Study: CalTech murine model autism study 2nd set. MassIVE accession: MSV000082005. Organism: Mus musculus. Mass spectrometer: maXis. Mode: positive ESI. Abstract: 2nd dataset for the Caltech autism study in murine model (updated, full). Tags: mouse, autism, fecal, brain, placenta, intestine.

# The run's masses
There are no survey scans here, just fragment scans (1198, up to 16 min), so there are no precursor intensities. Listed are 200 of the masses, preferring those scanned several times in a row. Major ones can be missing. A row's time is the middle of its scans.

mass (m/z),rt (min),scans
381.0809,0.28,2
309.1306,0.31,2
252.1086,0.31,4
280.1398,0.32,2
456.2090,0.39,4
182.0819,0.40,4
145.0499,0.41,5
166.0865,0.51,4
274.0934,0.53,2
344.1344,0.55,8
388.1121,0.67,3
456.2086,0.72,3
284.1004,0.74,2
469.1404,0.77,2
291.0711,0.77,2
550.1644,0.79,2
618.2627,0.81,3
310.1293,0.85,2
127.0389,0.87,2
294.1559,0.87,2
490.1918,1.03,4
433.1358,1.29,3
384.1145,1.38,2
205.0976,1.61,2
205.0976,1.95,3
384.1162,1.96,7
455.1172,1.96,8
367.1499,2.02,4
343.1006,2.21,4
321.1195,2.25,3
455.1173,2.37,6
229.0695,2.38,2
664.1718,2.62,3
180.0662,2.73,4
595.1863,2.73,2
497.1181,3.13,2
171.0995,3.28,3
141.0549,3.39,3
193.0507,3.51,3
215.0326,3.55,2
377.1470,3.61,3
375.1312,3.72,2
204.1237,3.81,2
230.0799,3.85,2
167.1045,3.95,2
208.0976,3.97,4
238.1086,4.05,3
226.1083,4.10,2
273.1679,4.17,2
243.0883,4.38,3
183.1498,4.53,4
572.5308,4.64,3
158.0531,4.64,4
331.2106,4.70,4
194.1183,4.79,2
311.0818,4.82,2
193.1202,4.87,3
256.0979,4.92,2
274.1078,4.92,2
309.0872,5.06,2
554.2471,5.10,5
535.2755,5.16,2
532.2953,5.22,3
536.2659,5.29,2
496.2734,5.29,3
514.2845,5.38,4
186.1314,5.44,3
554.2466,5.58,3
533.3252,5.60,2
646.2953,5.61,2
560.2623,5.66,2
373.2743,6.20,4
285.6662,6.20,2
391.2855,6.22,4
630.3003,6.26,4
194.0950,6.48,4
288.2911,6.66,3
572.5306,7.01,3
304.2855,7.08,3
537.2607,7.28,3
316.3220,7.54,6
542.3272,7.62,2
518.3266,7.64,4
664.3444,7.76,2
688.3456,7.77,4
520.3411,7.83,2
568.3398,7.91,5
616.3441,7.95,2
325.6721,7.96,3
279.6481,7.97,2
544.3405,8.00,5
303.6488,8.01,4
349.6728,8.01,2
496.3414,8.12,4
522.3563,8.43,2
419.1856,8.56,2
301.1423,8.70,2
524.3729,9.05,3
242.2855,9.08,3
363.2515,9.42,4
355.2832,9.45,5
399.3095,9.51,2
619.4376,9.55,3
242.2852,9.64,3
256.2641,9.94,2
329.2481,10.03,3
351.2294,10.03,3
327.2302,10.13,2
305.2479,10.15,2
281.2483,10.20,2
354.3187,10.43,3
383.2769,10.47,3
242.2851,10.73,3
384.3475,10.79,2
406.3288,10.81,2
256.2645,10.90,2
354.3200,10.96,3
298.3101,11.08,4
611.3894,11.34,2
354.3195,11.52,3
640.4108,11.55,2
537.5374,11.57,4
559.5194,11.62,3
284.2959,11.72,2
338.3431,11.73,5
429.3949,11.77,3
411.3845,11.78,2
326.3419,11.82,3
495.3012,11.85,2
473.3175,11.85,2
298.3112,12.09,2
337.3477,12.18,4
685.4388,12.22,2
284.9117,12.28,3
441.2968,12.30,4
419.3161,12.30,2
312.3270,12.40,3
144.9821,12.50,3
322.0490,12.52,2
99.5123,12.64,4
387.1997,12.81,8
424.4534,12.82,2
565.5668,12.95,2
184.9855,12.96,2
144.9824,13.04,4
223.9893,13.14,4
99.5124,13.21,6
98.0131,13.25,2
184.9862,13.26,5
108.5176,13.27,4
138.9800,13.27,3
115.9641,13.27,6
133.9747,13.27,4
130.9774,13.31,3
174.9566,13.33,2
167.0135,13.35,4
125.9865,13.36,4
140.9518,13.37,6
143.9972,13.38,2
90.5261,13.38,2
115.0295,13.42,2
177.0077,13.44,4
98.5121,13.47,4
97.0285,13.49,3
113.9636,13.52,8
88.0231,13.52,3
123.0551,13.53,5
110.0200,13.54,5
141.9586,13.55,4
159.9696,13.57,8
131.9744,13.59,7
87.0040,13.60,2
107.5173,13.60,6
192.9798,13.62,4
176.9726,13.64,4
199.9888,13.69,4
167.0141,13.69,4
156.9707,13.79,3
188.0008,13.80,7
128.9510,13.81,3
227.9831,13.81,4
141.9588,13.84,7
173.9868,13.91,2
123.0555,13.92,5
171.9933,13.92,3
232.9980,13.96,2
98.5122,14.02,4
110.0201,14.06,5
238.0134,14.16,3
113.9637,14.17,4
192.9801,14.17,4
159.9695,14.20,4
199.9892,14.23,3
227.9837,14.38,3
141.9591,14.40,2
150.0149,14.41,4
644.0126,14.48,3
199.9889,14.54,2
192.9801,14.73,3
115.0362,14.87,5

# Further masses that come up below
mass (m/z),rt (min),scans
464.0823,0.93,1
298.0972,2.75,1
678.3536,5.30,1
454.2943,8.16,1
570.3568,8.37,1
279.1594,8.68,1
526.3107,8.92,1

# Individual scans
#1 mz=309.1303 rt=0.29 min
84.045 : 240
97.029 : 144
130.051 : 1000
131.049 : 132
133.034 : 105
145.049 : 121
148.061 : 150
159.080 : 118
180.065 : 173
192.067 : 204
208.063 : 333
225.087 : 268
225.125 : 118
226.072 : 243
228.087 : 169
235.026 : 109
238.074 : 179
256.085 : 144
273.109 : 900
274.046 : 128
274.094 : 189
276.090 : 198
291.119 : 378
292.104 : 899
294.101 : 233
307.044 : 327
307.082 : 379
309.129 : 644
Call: Tentatively NC(=O)CCC(NCC(=O)C(O)C(O)C(O)CO)C(=O)O or a related isomer (C11H20N2O8, [M+H]+). Class: Carboxylic acids and derivatives.
Assigned peaks:
84.045 C4H6NO+
97.029 C5H5O2+
130.051 C5H8NO3+ (loss of C6H13NO5)
131.049 C9H7O+
145.049 C6H9O4+ (loss of C5H12N2O4)
148.061 C5H10NO4+ (loss of C6H11NO4)
180.065 C9H10NO3+
192.067 C10H10NO3+
225.087 C10H13N2O4+
226.072 C10H12NO5+
228.087 C10H14NO5+
273.109 C11H17N2O6+ (loss of 2 H2O)
274.094 C11H16NO7+ (loss of H2O + NH3)
291.119 C11H19N2O7+ (loss of H2O)
292.104 C11H18NO8+ (loss of NH3)
309.129 C11H21N2O8+ (precursor)
Ranked candidates for C11H20N2O8 [M+H]+:
NC(=O)CCC(NCC(=O)C(O)C(O)C(O)CO)C(=O)O 0.38
something else 0.62

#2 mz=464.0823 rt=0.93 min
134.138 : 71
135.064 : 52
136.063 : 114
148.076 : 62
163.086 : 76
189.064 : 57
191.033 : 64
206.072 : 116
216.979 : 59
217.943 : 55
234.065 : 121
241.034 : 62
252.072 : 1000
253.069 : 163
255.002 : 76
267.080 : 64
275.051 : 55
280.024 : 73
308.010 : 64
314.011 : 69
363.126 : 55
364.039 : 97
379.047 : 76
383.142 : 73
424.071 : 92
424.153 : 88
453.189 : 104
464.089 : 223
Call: [M+H]+ of C14H18N5O11P, probably N(6)-(1,2-dicarboxyethyl)-AMP, O=C(O)CC(Nc1ncnc2c1ncn2C1OC(COP(=O)(O)O)C(O)C1O)C(=O)O. Class: Purine nucleotides.
Assigned peaks:
163.086 C9H11N2O+
275.051 C9H11N2O8+ (loss of C5H8N3O3P)
314.011 C5H9N5O9P+ (loss of C9H10O2)
Ranked candidates for C14H18N5O11P [M+H]+:
N(6)-(1,2-dicarboxyethyl)-AMP, O=C(O)CC(Nc1ncnc2c1ncn2C1OC(COP(=O)(O)O)C(O)C1O)C(=O)O 0.84
something else 0.16

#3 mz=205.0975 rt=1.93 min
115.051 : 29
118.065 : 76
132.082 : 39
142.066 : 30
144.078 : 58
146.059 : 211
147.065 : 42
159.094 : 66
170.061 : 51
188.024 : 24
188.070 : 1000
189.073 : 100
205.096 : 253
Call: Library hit: Tryptophan; C11H12N2O2; [M+H]+; NC(Cc1c[nH]c2ccccc12)C(=O)O. Alternative with the same formula: O=C(O)CNCc1c[nH]c2ccccc12. Compound class: Indoles and derivatives.
Assigned peaks:
118.065 C8H8N+ (loss of C3H5NO2)
132.082 C9H10N+ (loss of C2H3NO2)
146.059 C9H8NO+ (loss of C2H5NO)
170.061 C11H8NO+ (loss of H2O + NH3)
188.070 C11H10NO2+ (loss of NH3)
205.096 C11H13N2O2+ (precursor)

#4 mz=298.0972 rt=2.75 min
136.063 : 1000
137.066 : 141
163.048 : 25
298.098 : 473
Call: [M+H]+ of C11H15N5O3S, probably 5'-methylthioadenosine, CSCC1OC(n2cnc3c(N)ncnc32)C(O)C1O. Class: 5'-deoxyribonucleosides.
Assigned peaks:
136.063 C5H6N5+ protonated adenine
298.098 C11H16N5O3S+ (precursor)
Ranked candidates for C11H15N5O3S [M+H]+:
5'-methylthioadenosine, CSCC1OC(n2cnc3c(N)ncnc32)C(O)C1O 0.81
something else 0.19

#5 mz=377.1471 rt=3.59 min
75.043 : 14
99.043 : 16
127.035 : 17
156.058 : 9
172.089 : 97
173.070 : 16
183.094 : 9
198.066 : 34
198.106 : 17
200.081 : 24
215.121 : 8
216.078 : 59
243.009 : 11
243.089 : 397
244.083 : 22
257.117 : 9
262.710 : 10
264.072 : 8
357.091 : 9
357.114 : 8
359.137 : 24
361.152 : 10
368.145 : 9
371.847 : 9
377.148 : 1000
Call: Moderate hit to Riboflavin, Cc1cc2nc3c(O)nc(=O)nc-3n(CC(O)C(O)C(O)CO)c2cc1C; C17H20N4O6 as [M+H]+. The formula is firmer than the structure. Class: Pteridines and derivatives.
Assigned peaks:
198.066 C11H8N3O+ (loss of C6H13NO5)
200.081 C11H10N3O+ (loss of C6H11NO5)
243.089 C12H11N4O2+ (loss of C5H10O4)
359.137 C17H19N4O5+ (loss of H2O)
377.148 C17H21N4O6+ (precursor)

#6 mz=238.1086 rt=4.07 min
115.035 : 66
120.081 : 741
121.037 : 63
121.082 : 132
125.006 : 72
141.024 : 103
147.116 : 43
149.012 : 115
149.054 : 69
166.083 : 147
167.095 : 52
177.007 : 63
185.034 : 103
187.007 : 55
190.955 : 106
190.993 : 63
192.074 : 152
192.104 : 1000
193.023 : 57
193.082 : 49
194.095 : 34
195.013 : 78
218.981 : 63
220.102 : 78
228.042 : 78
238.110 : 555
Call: Likely N-lactoyl-phenylalanine, CC(O)C(=O)NC(Cc1ccccc1)C(=O)O or a close isomer (C12H15NO4, [M+H]+). Class: Carboxylic acids and derivatives.
Assigned peaks:
120.081 C8H10N+ (loss of C4H6O4)
147.116 C11H15+ (loss of CHNO4)
192.104 C11H14NO2+ (loss of CH2O2)
238.110 C12H16NO4+ (precursor)
Ranked candidates for C12H15NO4 [M+H]+:
N-lactoyl-phenylalanine, CC(O)C(=O)NC(Cc1ccccc1)C(=O)O 0.43
2-[(2-methoxyacetyl)amino]-3-phenylpropanoic acid, COCC(=O)NC(Cc1ccccc1)C(=O)O 0.03
something else 0.54

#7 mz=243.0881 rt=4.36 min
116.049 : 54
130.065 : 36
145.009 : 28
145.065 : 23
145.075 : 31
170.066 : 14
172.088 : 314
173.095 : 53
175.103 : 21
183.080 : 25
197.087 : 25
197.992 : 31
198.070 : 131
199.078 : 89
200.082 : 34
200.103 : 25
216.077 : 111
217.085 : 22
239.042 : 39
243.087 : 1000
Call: [M+H]+ of C12H10N4O2, probably lumichrome, Cc1cc2nc3[nH]c(=O)[nH]c(=O)c3nc2cc1C. Class: Pteridines and derivatives.
Assigned peaks:
116.049 C8H6N+ (loss of C4H5N3O2)
130.065 C9H8N+ (loss of C3H3N3O2)
145.065 C10H9O+ (loss of C2H2N4O)
145.075 C9H9N2+ (loss of C3H2N2O2)
172.088 C10H10N3+ (loss of C2HNO2)
173.095 C10H11N3+•
216.077 C11H10N3O2+ (loss of HCN)
243.087 C12H11N4O2+ (precursor)
Ranked candidates for C12H10N4O2 [M+H]+:
lumichrome, Cc1cc2nc3[nH]c(=O)[nH]c(=O)c3nc2cc1C 0.84
something else 0.16

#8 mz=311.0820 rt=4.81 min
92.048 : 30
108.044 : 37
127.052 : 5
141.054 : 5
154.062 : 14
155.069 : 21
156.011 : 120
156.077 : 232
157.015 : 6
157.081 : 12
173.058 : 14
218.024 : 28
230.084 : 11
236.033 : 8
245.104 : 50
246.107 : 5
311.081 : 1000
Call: Sulfadimethoxine, C12H14N4O4S, [M+H]+, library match (level 2). SMILES O(C)c1cc(NS(=O)(=O)c2ccc(N)cc2)nc(OC)n1 Ambiguous: Sulfadoxine (COc1ncnc(NS(=O)(=O)c2ccc(N)cc2)c1OC) fits too. Compound class: Benzenoids / Benzene and substituted derivatives.
Assigned peaks:
92.048 C6H6N+
108.044 C6H6NO+
154.062 C6H8N3O2+ (loss of C6H7NO2S)
156.011 C6H6NO2S+ (loss of C6H9N3O2)
156.077 C6H10N3O2+ (loss of C6H5NO2S)
218.024 C6H8N3O4S+ (loss of C6H7N)
245.104 C12H13N4O2+ (loss of H2O2S)
311.081 C12H15N4O4S+ (precursor)

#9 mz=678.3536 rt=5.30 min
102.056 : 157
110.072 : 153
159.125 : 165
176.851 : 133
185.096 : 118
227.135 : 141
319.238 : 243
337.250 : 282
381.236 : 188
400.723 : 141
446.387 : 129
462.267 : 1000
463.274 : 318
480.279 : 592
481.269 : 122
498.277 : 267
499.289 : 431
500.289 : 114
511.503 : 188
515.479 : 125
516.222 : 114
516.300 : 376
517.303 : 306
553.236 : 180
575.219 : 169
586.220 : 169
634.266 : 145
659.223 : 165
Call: Tentatively CC(CCC(=O)NCCS(=O)(=O)O)C1CCC2C3C(O)CC4CC(OC5OC(CO)C(O)C(O)C5O)CCC4(C)C3CC(O)C12C or a related isomer (C32H55NO12S, [M+H]+). A better scan would help confirm this.
Assigned peaks:
102.056 C4H8NO2+
185.096 C13H13O+
446.387 C25H52NO5+
498.277 C22H44NO9S+ (loss of C10H12O3)
516.300 C26H46NO7S+ (loss of C6H10O5)
553.236 C24H41O12S+ (loss of C8H15N)
Ranked candidates for C32H55NO12S [M+H]+:
CC(CCC(=O)NCCS(=O)(=O)O)C1CCC2C3C(O)CC4CC(OC5OC(CO)C(O)C(O)C5O)CCC4(C)C3CC(O)C12C 0.10
something else 0.90

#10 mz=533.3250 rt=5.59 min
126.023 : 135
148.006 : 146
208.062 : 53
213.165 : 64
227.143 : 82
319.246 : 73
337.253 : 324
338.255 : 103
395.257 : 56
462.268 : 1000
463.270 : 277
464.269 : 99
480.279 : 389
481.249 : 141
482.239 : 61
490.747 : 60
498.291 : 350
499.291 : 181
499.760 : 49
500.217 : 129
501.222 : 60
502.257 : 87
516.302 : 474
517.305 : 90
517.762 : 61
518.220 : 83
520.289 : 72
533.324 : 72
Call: Likely Taurocholic acid, CC(CCC(=O)NCCS(=O)(=O)O)C1CCC2C3C(O)CC4CC(O)CCC4(C)C3CC(O)C12C or a close isomer (C26H45NO7S, [M+NH4]+). Class: Steroids and steroid derivatives.
Assigned peaks:
126.023 C2H8NO3S+
148.006 C4H6NO3S+
208.062 C10H10NO4+
213.165 C16H21+
227.143 C16H19O+
319.246 C21H35S+
462.268 C26H40NO4S+
464.269 C22H42NO7S+ (loss of C4H7N)
480.279 C26H42NO5S+ (loss of 2 H2O + NH3)
498.291 C26H44NO6S+ (loss of H2O + NH3)
516.302 C26H46NO7S+ (loss of NH3)
533.324 C26H49N2O7S+ (precursor)
Ranked candidates for C26H45NO7S [M+NH4]+:
Taurocholic acid, CC(CCC(=O)NCCS(=O)(=O)O)C1CCC2C3C(O)CC4CC(O)CCC4(C)C3CC(O)C12C 0.31
CC(CCC(=O)NCCS(=O)(=O)O)C1CCC2C3(O)CCC4CC(O)CCC4(C)C3CC(O)C12C 0.09
CC(CCC(=O)NCCS(=O)(=O)O)C1CCC2C3C(O)CC4CC(O)CCC4(C)C3(O)CCC12C 0.05
CC1CC(O)CC2CC(O)C3C(CC(O)C4(C)C(C(C)CCC(=O)NCCS(=O)(=O)O)CCC34)C12 0.05
CC(CCC(=O)NCCS(=O)(=O)O)C1C(O)CC2C3C(O)CC4CC(O)CCC4(C)C3CCC21C 0.04
something else 0.46

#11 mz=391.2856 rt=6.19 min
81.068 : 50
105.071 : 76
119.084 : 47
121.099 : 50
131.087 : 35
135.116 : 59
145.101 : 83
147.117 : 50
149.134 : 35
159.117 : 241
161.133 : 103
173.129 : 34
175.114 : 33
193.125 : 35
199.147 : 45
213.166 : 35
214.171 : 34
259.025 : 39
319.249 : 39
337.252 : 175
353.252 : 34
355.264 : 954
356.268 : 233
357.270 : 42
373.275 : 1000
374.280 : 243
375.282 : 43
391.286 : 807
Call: Formula C24H40O5, ion [M+H-H2O]+. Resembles cholic acid (CC(CCC(=O)O)C1CCC2C3C(O)CC4CC(O)CCC4(C)C3CC(O)C12C) but not peak for peak; possibly an isomer. (Steroids and steroid derivatives).
Assigned peaks:
105.071 C8H9+
135.116 C10H15+
145.101 C11H13+
147.117 C11H15+
149.134 C11H17+
159.117 C12H15+
161.133 C12H17+
199.147 C15H19+ (loss of C9H20O4)
337.252 C24H33O+ (loss of 3 H2O)
355.264 C24H35O2+ (loss of 2 H2O)
373.275 C24H37O3+ (loss of H2O)
391.286 C24H39O4+ (precursor)

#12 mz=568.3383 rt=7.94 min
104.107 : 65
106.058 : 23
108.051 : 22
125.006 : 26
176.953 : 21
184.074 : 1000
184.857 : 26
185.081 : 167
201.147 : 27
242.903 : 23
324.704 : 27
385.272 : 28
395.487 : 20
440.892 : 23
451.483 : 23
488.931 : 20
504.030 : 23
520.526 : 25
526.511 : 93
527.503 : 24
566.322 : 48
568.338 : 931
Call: lysophosphatidylcholine; LPC 22:6; C30H50NO7P; [M+H]+.
Assigned peaks:
104.107 C5H14NO+
184.074 C5H15NO4P+
185.081 C9H13O4+
568.338 C30H51NO7P+ (precursor)

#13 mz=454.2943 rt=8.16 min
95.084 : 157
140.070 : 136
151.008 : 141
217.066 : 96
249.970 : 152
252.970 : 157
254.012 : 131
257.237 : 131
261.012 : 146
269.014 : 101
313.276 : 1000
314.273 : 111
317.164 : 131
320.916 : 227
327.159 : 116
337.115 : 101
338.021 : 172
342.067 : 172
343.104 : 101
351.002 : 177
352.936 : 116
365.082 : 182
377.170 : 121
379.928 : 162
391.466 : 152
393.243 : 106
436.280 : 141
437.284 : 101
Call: [M+H]+ of LPE 16:0, C21H44NO7P (rule-based lipid annotation).
Assigned peaks:
140.070 C7H10NO2+
313.276 C19H37O3+ (loss of C2H8NO4P)
327.159 C13H28O7P+ (loss of C8H17N)
393.243 C19H38O6P+ (loss of C2H7NO)
436.280 C21H43NO6P+ (loss of H2O)

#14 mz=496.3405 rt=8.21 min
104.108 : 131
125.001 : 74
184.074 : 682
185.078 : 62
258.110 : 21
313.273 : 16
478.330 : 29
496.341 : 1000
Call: Lipid: LPC 16:0 (C24H50NO7P, [M+H]+). Branching and the place of the chain on the backbone are not determined.
Assigned peaks:
104.108 C5H14NO+
125.001 C2H6O4P+
184.074 C5H15NO4P+
478.330 C24H49NO6P+ (loss of H2O)
496.341 C24H51NO7P+ (precursor)

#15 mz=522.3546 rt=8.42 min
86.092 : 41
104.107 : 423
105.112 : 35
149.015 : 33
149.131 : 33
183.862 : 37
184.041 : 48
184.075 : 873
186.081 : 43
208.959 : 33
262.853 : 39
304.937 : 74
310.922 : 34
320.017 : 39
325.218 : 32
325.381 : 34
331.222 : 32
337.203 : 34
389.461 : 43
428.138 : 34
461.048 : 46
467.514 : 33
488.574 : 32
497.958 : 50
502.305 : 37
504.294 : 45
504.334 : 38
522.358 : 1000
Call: lysophosphatidylcholine; LPC 18:1; C26H52NO7P; [M+H]+.
Assigned peaks:
104.107 C5H14NO+
522.358 C26H53NO7P+ (precursor)

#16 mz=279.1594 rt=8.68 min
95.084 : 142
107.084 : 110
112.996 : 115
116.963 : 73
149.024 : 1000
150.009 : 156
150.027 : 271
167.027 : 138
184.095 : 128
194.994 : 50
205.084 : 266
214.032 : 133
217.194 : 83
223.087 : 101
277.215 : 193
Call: Tentatively Dibutyl phthalate, CCCCOC(=O)c1ccccc1C(=O)OCCCC or a related isomer (C16H22O4, [M+H]+).

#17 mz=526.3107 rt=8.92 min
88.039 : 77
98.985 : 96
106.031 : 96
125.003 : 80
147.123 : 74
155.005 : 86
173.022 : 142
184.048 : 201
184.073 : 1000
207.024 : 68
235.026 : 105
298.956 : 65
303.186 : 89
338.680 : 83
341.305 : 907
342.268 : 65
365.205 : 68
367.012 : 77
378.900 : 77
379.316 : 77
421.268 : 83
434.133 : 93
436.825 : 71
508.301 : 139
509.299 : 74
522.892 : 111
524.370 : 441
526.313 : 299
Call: Tentatively the lipid LPS 18:0 (C24H48NO9P, [M+H]+). A better scan would help confirm this.
Assigned peaks:
88.039 C3H6NO2+
98.985 H4O4P+
173.022 C3H10O6P+
184.073 C5H15NO4P+
341.305 C21H41O3+ (loss of C3H8NO6P)
508.301 C24H47NO8P+ (loss of H2O)
526.313 C24H49NO9P+ (precursor)

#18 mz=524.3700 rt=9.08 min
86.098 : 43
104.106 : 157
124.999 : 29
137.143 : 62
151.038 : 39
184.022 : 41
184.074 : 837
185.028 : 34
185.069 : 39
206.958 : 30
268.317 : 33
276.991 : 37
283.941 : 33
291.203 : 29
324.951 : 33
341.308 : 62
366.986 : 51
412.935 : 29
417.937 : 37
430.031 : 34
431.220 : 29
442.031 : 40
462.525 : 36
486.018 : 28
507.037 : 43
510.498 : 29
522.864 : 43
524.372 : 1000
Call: lysophosphatidylcholine; LPC 18:0; C26H54NO7P; [M+H]+.
Assigned peaks:
104.106 C5H14NO+
151.038 C8H7O3+
184.074 C5H15NO4P+
341.308 C21H41O3+ (loss of C5H14NO4P)
524.372 C26H55NO7P+ (precursor)

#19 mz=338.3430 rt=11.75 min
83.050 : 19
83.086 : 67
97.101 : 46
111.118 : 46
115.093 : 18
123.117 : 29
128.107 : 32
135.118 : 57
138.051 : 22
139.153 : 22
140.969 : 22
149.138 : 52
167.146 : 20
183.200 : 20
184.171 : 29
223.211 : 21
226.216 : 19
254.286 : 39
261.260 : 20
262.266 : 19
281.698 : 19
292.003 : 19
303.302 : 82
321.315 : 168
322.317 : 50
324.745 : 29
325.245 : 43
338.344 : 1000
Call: Probably FA 22:1 amide, C22H43NO, as [M+H]+.
Assigned peaks:
83.050 C5H7O+
83.086 C6H11+
97.101 C7H13+
123.117 C9H15+
128.107 C7H14NO+
135.118 C10H15+
184.171 C11H22NO+ (loss of C11H22)
226.216 C14H28NO+ (loss of C8H16)
254.286 C17H36N+ (loss of C5H8O)
261.260 C19H33+
321.315 C22H41O+ (loss of NH3)
338.344 C22H44NO+ (precursor)

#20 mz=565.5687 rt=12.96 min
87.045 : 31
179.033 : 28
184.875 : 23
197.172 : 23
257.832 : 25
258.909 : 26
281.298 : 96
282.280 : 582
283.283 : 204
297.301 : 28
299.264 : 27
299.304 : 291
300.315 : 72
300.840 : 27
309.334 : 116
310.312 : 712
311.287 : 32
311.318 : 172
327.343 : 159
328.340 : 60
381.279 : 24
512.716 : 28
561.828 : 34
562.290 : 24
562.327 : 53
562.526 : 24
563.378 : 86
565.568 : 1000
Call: Likely N-[2-(hexadecanoylamino)ethyl]octadecanamide, CCCCCCCCCCCCCCCCCC(=O)NCCNC(=O)CCCCCCCCCCCCCCC or a close isomer (C36H72N2O2, [M+H]+). Class: Fatty Acyls. A better scan would help confirm this.
Assigned peaks:
87.045 C4H7O2+
282.280 C18H36NO+
310.312 C20H40NO+
565.568 C36H73N2O2+ (precursor)

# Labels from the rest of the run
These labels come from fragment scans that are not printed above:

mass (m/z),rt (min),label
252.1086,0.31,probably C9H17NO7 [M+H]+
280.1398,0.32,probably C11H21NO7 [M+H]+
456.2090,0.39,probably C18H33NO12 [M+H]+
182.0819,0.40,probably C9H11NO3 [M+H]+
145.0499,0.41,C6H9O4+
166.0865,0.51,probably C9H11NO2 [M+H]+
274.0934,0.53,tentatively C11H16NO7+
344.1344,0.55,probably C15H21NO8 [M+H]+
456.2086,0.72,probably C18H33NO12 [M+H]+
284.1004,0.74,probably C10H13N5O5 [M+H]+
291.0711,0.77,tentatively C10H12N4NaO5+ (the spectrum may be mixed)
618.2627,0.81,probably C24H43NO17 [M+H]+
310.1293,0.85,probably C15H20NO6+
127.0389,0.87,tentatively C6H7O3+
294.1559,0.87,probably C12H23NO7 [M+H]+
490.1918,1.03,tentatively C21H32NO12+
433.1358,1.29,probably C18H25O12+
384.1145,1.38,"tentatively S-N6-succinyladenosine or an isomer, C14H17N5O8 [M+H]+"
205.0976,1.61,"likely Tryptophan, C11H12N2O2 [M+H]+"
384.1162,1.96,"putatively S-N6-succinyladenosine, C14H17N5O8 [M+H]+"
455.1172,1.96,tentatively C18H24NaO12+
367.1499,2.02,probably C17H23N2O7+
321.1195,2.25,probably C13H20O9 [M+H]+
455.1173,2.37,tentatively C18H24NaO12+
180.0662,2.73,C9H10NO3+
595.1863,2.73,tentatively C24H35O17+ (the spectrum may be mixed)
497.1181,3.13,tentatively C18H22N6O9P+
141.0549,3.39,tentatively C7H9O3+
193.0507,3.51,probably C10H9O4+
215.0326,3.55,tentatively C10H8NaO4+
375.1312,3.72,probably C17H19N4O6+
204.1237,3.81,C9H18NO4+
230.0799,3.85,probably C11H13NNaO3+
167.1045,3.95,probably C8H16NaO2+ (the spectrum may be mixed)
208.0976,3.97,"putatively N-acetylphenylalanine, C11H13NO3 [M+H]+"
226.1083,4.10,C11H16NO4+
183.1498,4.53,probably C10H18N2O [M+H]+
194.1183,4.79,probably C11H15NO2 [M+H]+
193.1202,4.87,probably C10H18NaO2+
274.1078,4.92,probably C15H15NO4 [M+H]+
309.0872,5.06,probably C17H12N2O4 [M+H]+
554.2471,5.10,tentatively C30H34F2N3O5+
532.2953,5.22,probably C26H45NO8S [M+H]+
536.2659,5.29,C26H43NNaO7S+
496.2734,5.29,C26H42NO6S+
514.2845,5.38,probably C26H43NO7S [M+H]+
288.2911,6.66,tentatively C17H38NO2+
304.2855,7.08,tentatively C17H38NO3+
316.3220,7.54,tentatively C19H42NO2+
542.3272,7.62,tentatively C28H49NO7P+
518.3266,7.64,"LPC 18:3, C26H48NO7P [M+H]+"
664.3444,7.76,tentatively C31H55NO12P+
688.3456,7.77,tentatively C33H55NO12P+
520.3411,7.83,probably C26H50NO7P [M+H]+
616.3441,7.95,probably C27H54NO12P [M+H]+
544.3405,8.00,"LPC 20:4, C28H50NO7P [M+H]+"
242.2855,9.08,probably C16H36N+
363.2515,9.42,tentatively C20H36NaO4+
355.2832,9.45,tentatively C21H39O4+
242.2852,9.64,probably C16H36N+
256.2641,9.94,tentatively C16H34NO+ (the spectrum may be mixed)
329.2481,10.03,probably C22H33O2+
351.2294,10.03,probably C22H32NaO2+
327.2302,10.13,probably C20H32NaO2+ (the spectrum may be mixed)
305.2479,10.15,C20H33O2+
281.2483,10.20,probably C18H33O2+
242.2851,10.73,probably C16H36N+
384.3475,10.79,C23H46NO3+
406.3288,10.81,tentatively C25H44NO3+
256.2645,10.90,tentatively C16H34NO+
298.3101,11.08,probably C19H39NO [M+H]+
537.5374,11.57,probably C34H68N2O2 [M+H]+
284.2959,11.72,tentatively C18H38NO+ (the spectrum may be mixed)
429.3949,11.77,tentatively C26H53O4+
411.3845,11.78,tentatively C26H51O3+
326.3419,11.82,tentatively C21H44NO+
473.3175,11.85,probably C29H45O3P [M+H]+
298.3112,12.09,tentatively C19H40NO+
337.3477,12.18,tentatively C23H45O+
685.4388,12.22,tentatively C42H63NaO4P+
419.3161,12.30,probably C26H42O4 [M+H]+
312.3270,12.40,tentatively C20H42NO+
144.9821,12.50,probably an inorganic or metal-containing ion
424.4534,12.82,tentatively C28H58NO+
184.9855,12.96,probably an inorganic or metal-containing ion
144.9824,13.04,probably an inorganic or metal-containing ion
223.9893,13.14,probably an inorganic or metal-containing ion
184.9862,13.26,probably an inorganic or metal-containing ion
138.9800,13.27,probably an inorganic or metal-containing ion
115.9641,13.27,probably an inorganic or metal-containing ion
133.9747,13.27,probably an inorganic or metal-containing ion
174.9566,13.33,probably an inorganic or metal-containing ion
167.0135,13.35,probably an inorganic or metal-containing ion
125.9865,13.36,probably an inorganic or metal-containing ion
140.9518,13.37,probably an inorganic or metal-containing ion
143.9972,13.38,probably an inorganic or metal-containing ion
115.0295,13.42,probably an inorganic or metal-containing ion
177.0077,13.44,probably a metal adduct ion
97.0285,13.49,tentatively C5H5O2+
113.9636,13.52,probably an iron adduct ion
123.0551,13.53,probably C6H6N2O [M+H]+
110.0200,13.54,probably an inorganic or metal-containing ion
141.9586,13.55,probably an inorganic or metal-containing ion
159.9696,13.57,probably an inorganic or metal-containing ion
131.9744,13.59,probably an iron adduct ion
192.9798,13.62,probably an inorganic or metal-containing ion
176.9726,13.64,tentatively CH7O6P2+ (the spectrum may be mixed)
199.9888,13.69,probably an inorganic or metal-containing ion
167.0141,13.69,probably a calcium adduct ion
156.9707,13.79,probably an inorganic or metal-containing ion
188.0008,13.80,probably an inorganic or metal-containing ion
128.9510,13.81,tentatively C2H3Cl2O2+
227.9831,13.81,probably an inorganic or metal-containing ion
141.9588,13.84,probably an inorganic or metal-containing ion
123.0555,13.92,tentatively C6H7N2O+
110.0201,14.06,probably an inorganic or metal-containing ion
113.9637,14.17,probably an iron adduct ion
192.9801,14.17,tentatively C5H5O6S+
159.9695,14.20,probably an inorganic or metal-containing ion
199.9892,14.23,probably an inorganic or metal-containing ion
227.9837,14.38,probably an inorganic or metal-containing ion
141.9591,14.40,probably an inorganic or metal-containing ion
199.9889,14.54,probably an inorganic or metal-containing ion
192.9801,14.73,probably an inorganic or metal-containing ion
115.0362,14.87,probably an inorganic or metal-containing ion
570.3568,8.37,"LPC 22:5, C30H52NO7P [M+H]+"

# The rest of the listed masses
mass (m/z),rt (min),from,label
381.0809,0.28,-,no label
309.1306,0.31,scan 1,"tentatively NC(=O)CCC(NCC(=O)C(O)C(O)C(O)CO)C(=O)O or an isomer, C11H20N2O8 [M+H]+"
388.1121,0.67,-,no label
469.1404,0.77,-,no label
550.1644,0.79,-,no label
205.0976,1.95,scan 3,"putatively Tryptophan or an isomer, C11H12N2O2 [M+H]+"
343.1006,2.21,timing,probably [M+Na]+ of the molecule that gives 321.1195 (C13H20O9)
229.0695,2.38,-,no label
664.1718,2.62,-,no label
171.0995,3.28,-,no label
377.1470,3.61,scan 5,"tentatively Riboflavin or an isomer, C17H20N4O6 [M+H]+"
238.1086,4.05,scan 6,"likely N-lactoyl-phenylalanine or an isomer, C12H15NO4 [M+H]+"
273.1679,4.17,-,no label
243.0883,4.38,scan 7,"likely lumichrome, C12H10N4O2 [M+H]+"
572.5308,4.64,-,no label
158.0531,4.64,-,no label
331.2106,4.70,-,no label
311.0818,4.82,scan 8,"putatively Sulfadimethoxine or an isomer, C12H14N4O4S [M+H]+, often an added standard"
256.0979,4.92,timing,probably [M+H-H2O]+ of the molecule that gives 274.1078 (C15H15NO4)
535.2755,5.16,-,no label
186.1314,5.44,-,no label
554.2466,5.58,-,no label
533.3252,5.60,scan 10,"likely Taurocholic acid or an isomer, C26H45NO7S [M+NH4]+"
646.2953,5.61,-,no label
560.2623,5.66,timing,probably [M+2Na-H]+ of the molecule that gives 533.3252 (likely Taurocholic acid or an isomer)
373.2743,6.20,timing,probably [M+H-2H2O]+ of the molecule that gives 391.2855 (tentatively cholic acid or an isomer)
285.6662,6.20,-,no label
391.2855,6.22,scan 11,"tentatively cholic acid or an isomer, C24H40O5 [M+H-H2O]+"
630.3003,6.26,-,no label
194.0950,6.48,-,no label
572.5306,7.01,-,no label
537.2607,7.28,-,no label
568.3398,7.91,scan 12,"LPC 22:6, C30H50NO7P [M+H]+"
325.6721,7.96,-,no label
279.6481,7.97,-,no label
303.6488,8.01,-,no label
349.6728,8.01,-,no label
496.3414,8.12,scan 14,"LPC 16:0, C24H50NO7P [M+H]+"
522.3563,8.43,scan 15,"LPC 18:1, C26H52NO7P [M+H]+"
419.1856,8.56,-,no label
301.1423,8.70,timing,"probably [M+Na]+ of the molecule that gives 279.1594 (tentatively Dibutyl phthalate or an isomer), usually a lab contaminant"
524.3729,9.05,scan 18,"LPC 18:0, C26H54NO7P [M+H]+"
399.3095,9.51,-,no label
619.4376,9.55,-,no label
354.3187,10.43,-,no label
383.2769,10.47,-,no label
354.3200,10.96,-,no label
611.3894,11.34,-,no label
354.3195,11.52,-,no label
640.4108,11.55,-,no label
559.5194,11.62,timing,probably [M+Na]+ of the molecule that gives 537.5374 (C34H68N2O2)
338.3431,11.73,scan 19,"likely FA 22:1 amide, C22H43NO [M+H]+, usually a lab contaminant"
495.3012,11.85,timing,probably [M+Na]+ of the molecule that gives 473.3175 (C29H45O3P)
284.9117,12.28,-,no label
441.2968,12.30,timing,probably [M+Na]+ of the molecule that gives 419.3161 (C26H42O4)
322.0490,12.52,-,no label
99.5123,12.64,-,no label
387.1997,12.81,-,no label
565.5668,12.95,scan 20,"likely N-[2-(hexadecanoylamino)ethyl]octadecanamide or an isomer, C36H72N2O2 [M+H]+, usually a lab contaminant"
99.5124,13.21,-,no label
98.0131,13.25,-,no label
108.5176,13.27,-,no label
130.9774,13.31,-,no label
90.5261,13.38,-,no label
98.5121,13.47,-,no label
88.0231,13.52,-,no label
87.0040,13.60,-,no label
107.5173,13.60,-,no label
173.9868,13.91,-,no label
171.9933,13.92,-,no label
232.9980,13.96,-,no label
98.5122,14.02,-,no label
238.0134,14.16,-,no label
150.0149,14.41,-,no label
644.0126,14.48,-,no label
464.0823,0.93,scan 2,"likely N(6)-(1,2-dicarboxyethyl)-AMP, C14H18N5O11P [M+H]+"
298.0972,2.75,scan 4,"likely 5'-methylthioadenosine, C11H15N5O3S [M+H]+"
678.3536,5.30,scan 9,"tentatively CC(CCC(=O)NCCS(=O)(=O)O)C1CCC2C3C(O)CC4CC(OC5OC(CO)C(O)C(O)C5O)CCC4(C)C3CC(O)C12C or an isomer, C32H55NO12S [M+H]+"
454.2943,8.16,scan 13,"LPE 16:0, C21H44NO7P [M+H]+"
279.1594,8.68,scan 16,"tentatively Dibutyl phthalate or an isomer, C16H22O4 [M+H]+, usually a lab contaminant"
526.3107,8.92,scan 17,"tentatively LPS 18:0, C24H48NO9P [M+H]+"

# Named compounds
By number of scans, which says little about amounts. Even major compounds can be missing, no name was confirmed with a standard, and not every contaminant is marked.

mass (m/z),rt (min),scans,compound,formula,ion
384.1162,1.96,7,putatively S-N6-succinyladenosine,C14H17N5O8,[M+H]+
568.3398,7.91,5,LPC 22:6,C30H50NO7P,[M+H]+
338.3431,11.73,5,"likely FA 22:1 amide, usually a lab contaminant",C22H43NO,[M+H]+
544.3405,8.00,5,LPC 20:4,C28H50NO7P,[M+H]+
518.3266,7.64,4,LPC 18:3,C26H48NO7P,[M+H]+
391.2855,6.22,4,tentatively cholic acid or an isomer,C24H40O5,[M+H-H2O]+
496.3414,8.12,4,LPC 16:0,C24H50NO7P,[M+H]+
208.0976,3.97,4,putatively N-acetylphenylalanine,C11H13NO3,[M+H]+
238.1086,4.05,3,likely N-lactoyl-phenylalanine or an isomer,C12H15NO4,[M+H]+
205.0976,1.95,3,putatively Tryptophan or an isomer,C11H12N2O2,[M+H]+
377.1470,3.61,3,tentatively Riboflavin or an isomer,C17H20N4O6,[M+H]+
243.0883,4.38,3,likely lumichrome,C12H10N4O2,[M+H]+
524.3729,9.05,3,LPC 18:0,C26H54NO7P,[M+H]+
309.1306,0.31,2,tentatively NC(=O)CCC(NCC(=O)C(O)C(O)C(O)CO)C(=O)O or an isomer,C11H20N2O8,[M+H]+
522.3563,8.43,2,LPC 18:1,C26H52NO7P,[M+H]+
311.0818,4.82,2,"putatively Sulfadimethoxine or an isomer, often an added standard",C12H14N4O4S,[M+H]+
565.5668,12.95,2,"likely N-[2-(hexadecanoylamino)ethyl]octadecanamide or an isomer, usually a lab contaminant",C36H72N2O2,[M+H]+
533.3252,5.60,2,likely Taurocholic acid or an isomer,C26H45NO7S,[M+NH4]+
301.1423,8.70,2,"tentatively Dibutyl phthalate or an isomer, usually a lab contaminant",C16H22O4,probably [M+Na]+
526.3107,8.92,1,tentatively LPS 18:0,C24H48NO9P,[M+H]+
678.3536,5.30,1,tentatively CC(CCC(=O)NCCS(=O)(=O)O)C1CCC2C3C(O)CC4CC(OC5OC(CO)C(O)C(O)C5O)CCC4(C)C3CC(O)C12C or an isomer,C32H55NO12S,[M+H]+
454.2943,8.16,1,LPE 16:0,C21H44NO7P,[M+H]+
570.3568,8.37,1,LPC 22:5,C30H52NO7P,[M+H]+
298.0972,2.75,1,likely 5'-methylthioadenosine,C11H15N5O3S,[M+H]+
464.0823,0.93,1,"likely N(6)-(1,2-dicarboxyethyl)-AMP",C14H18N5O11P,[M+H]+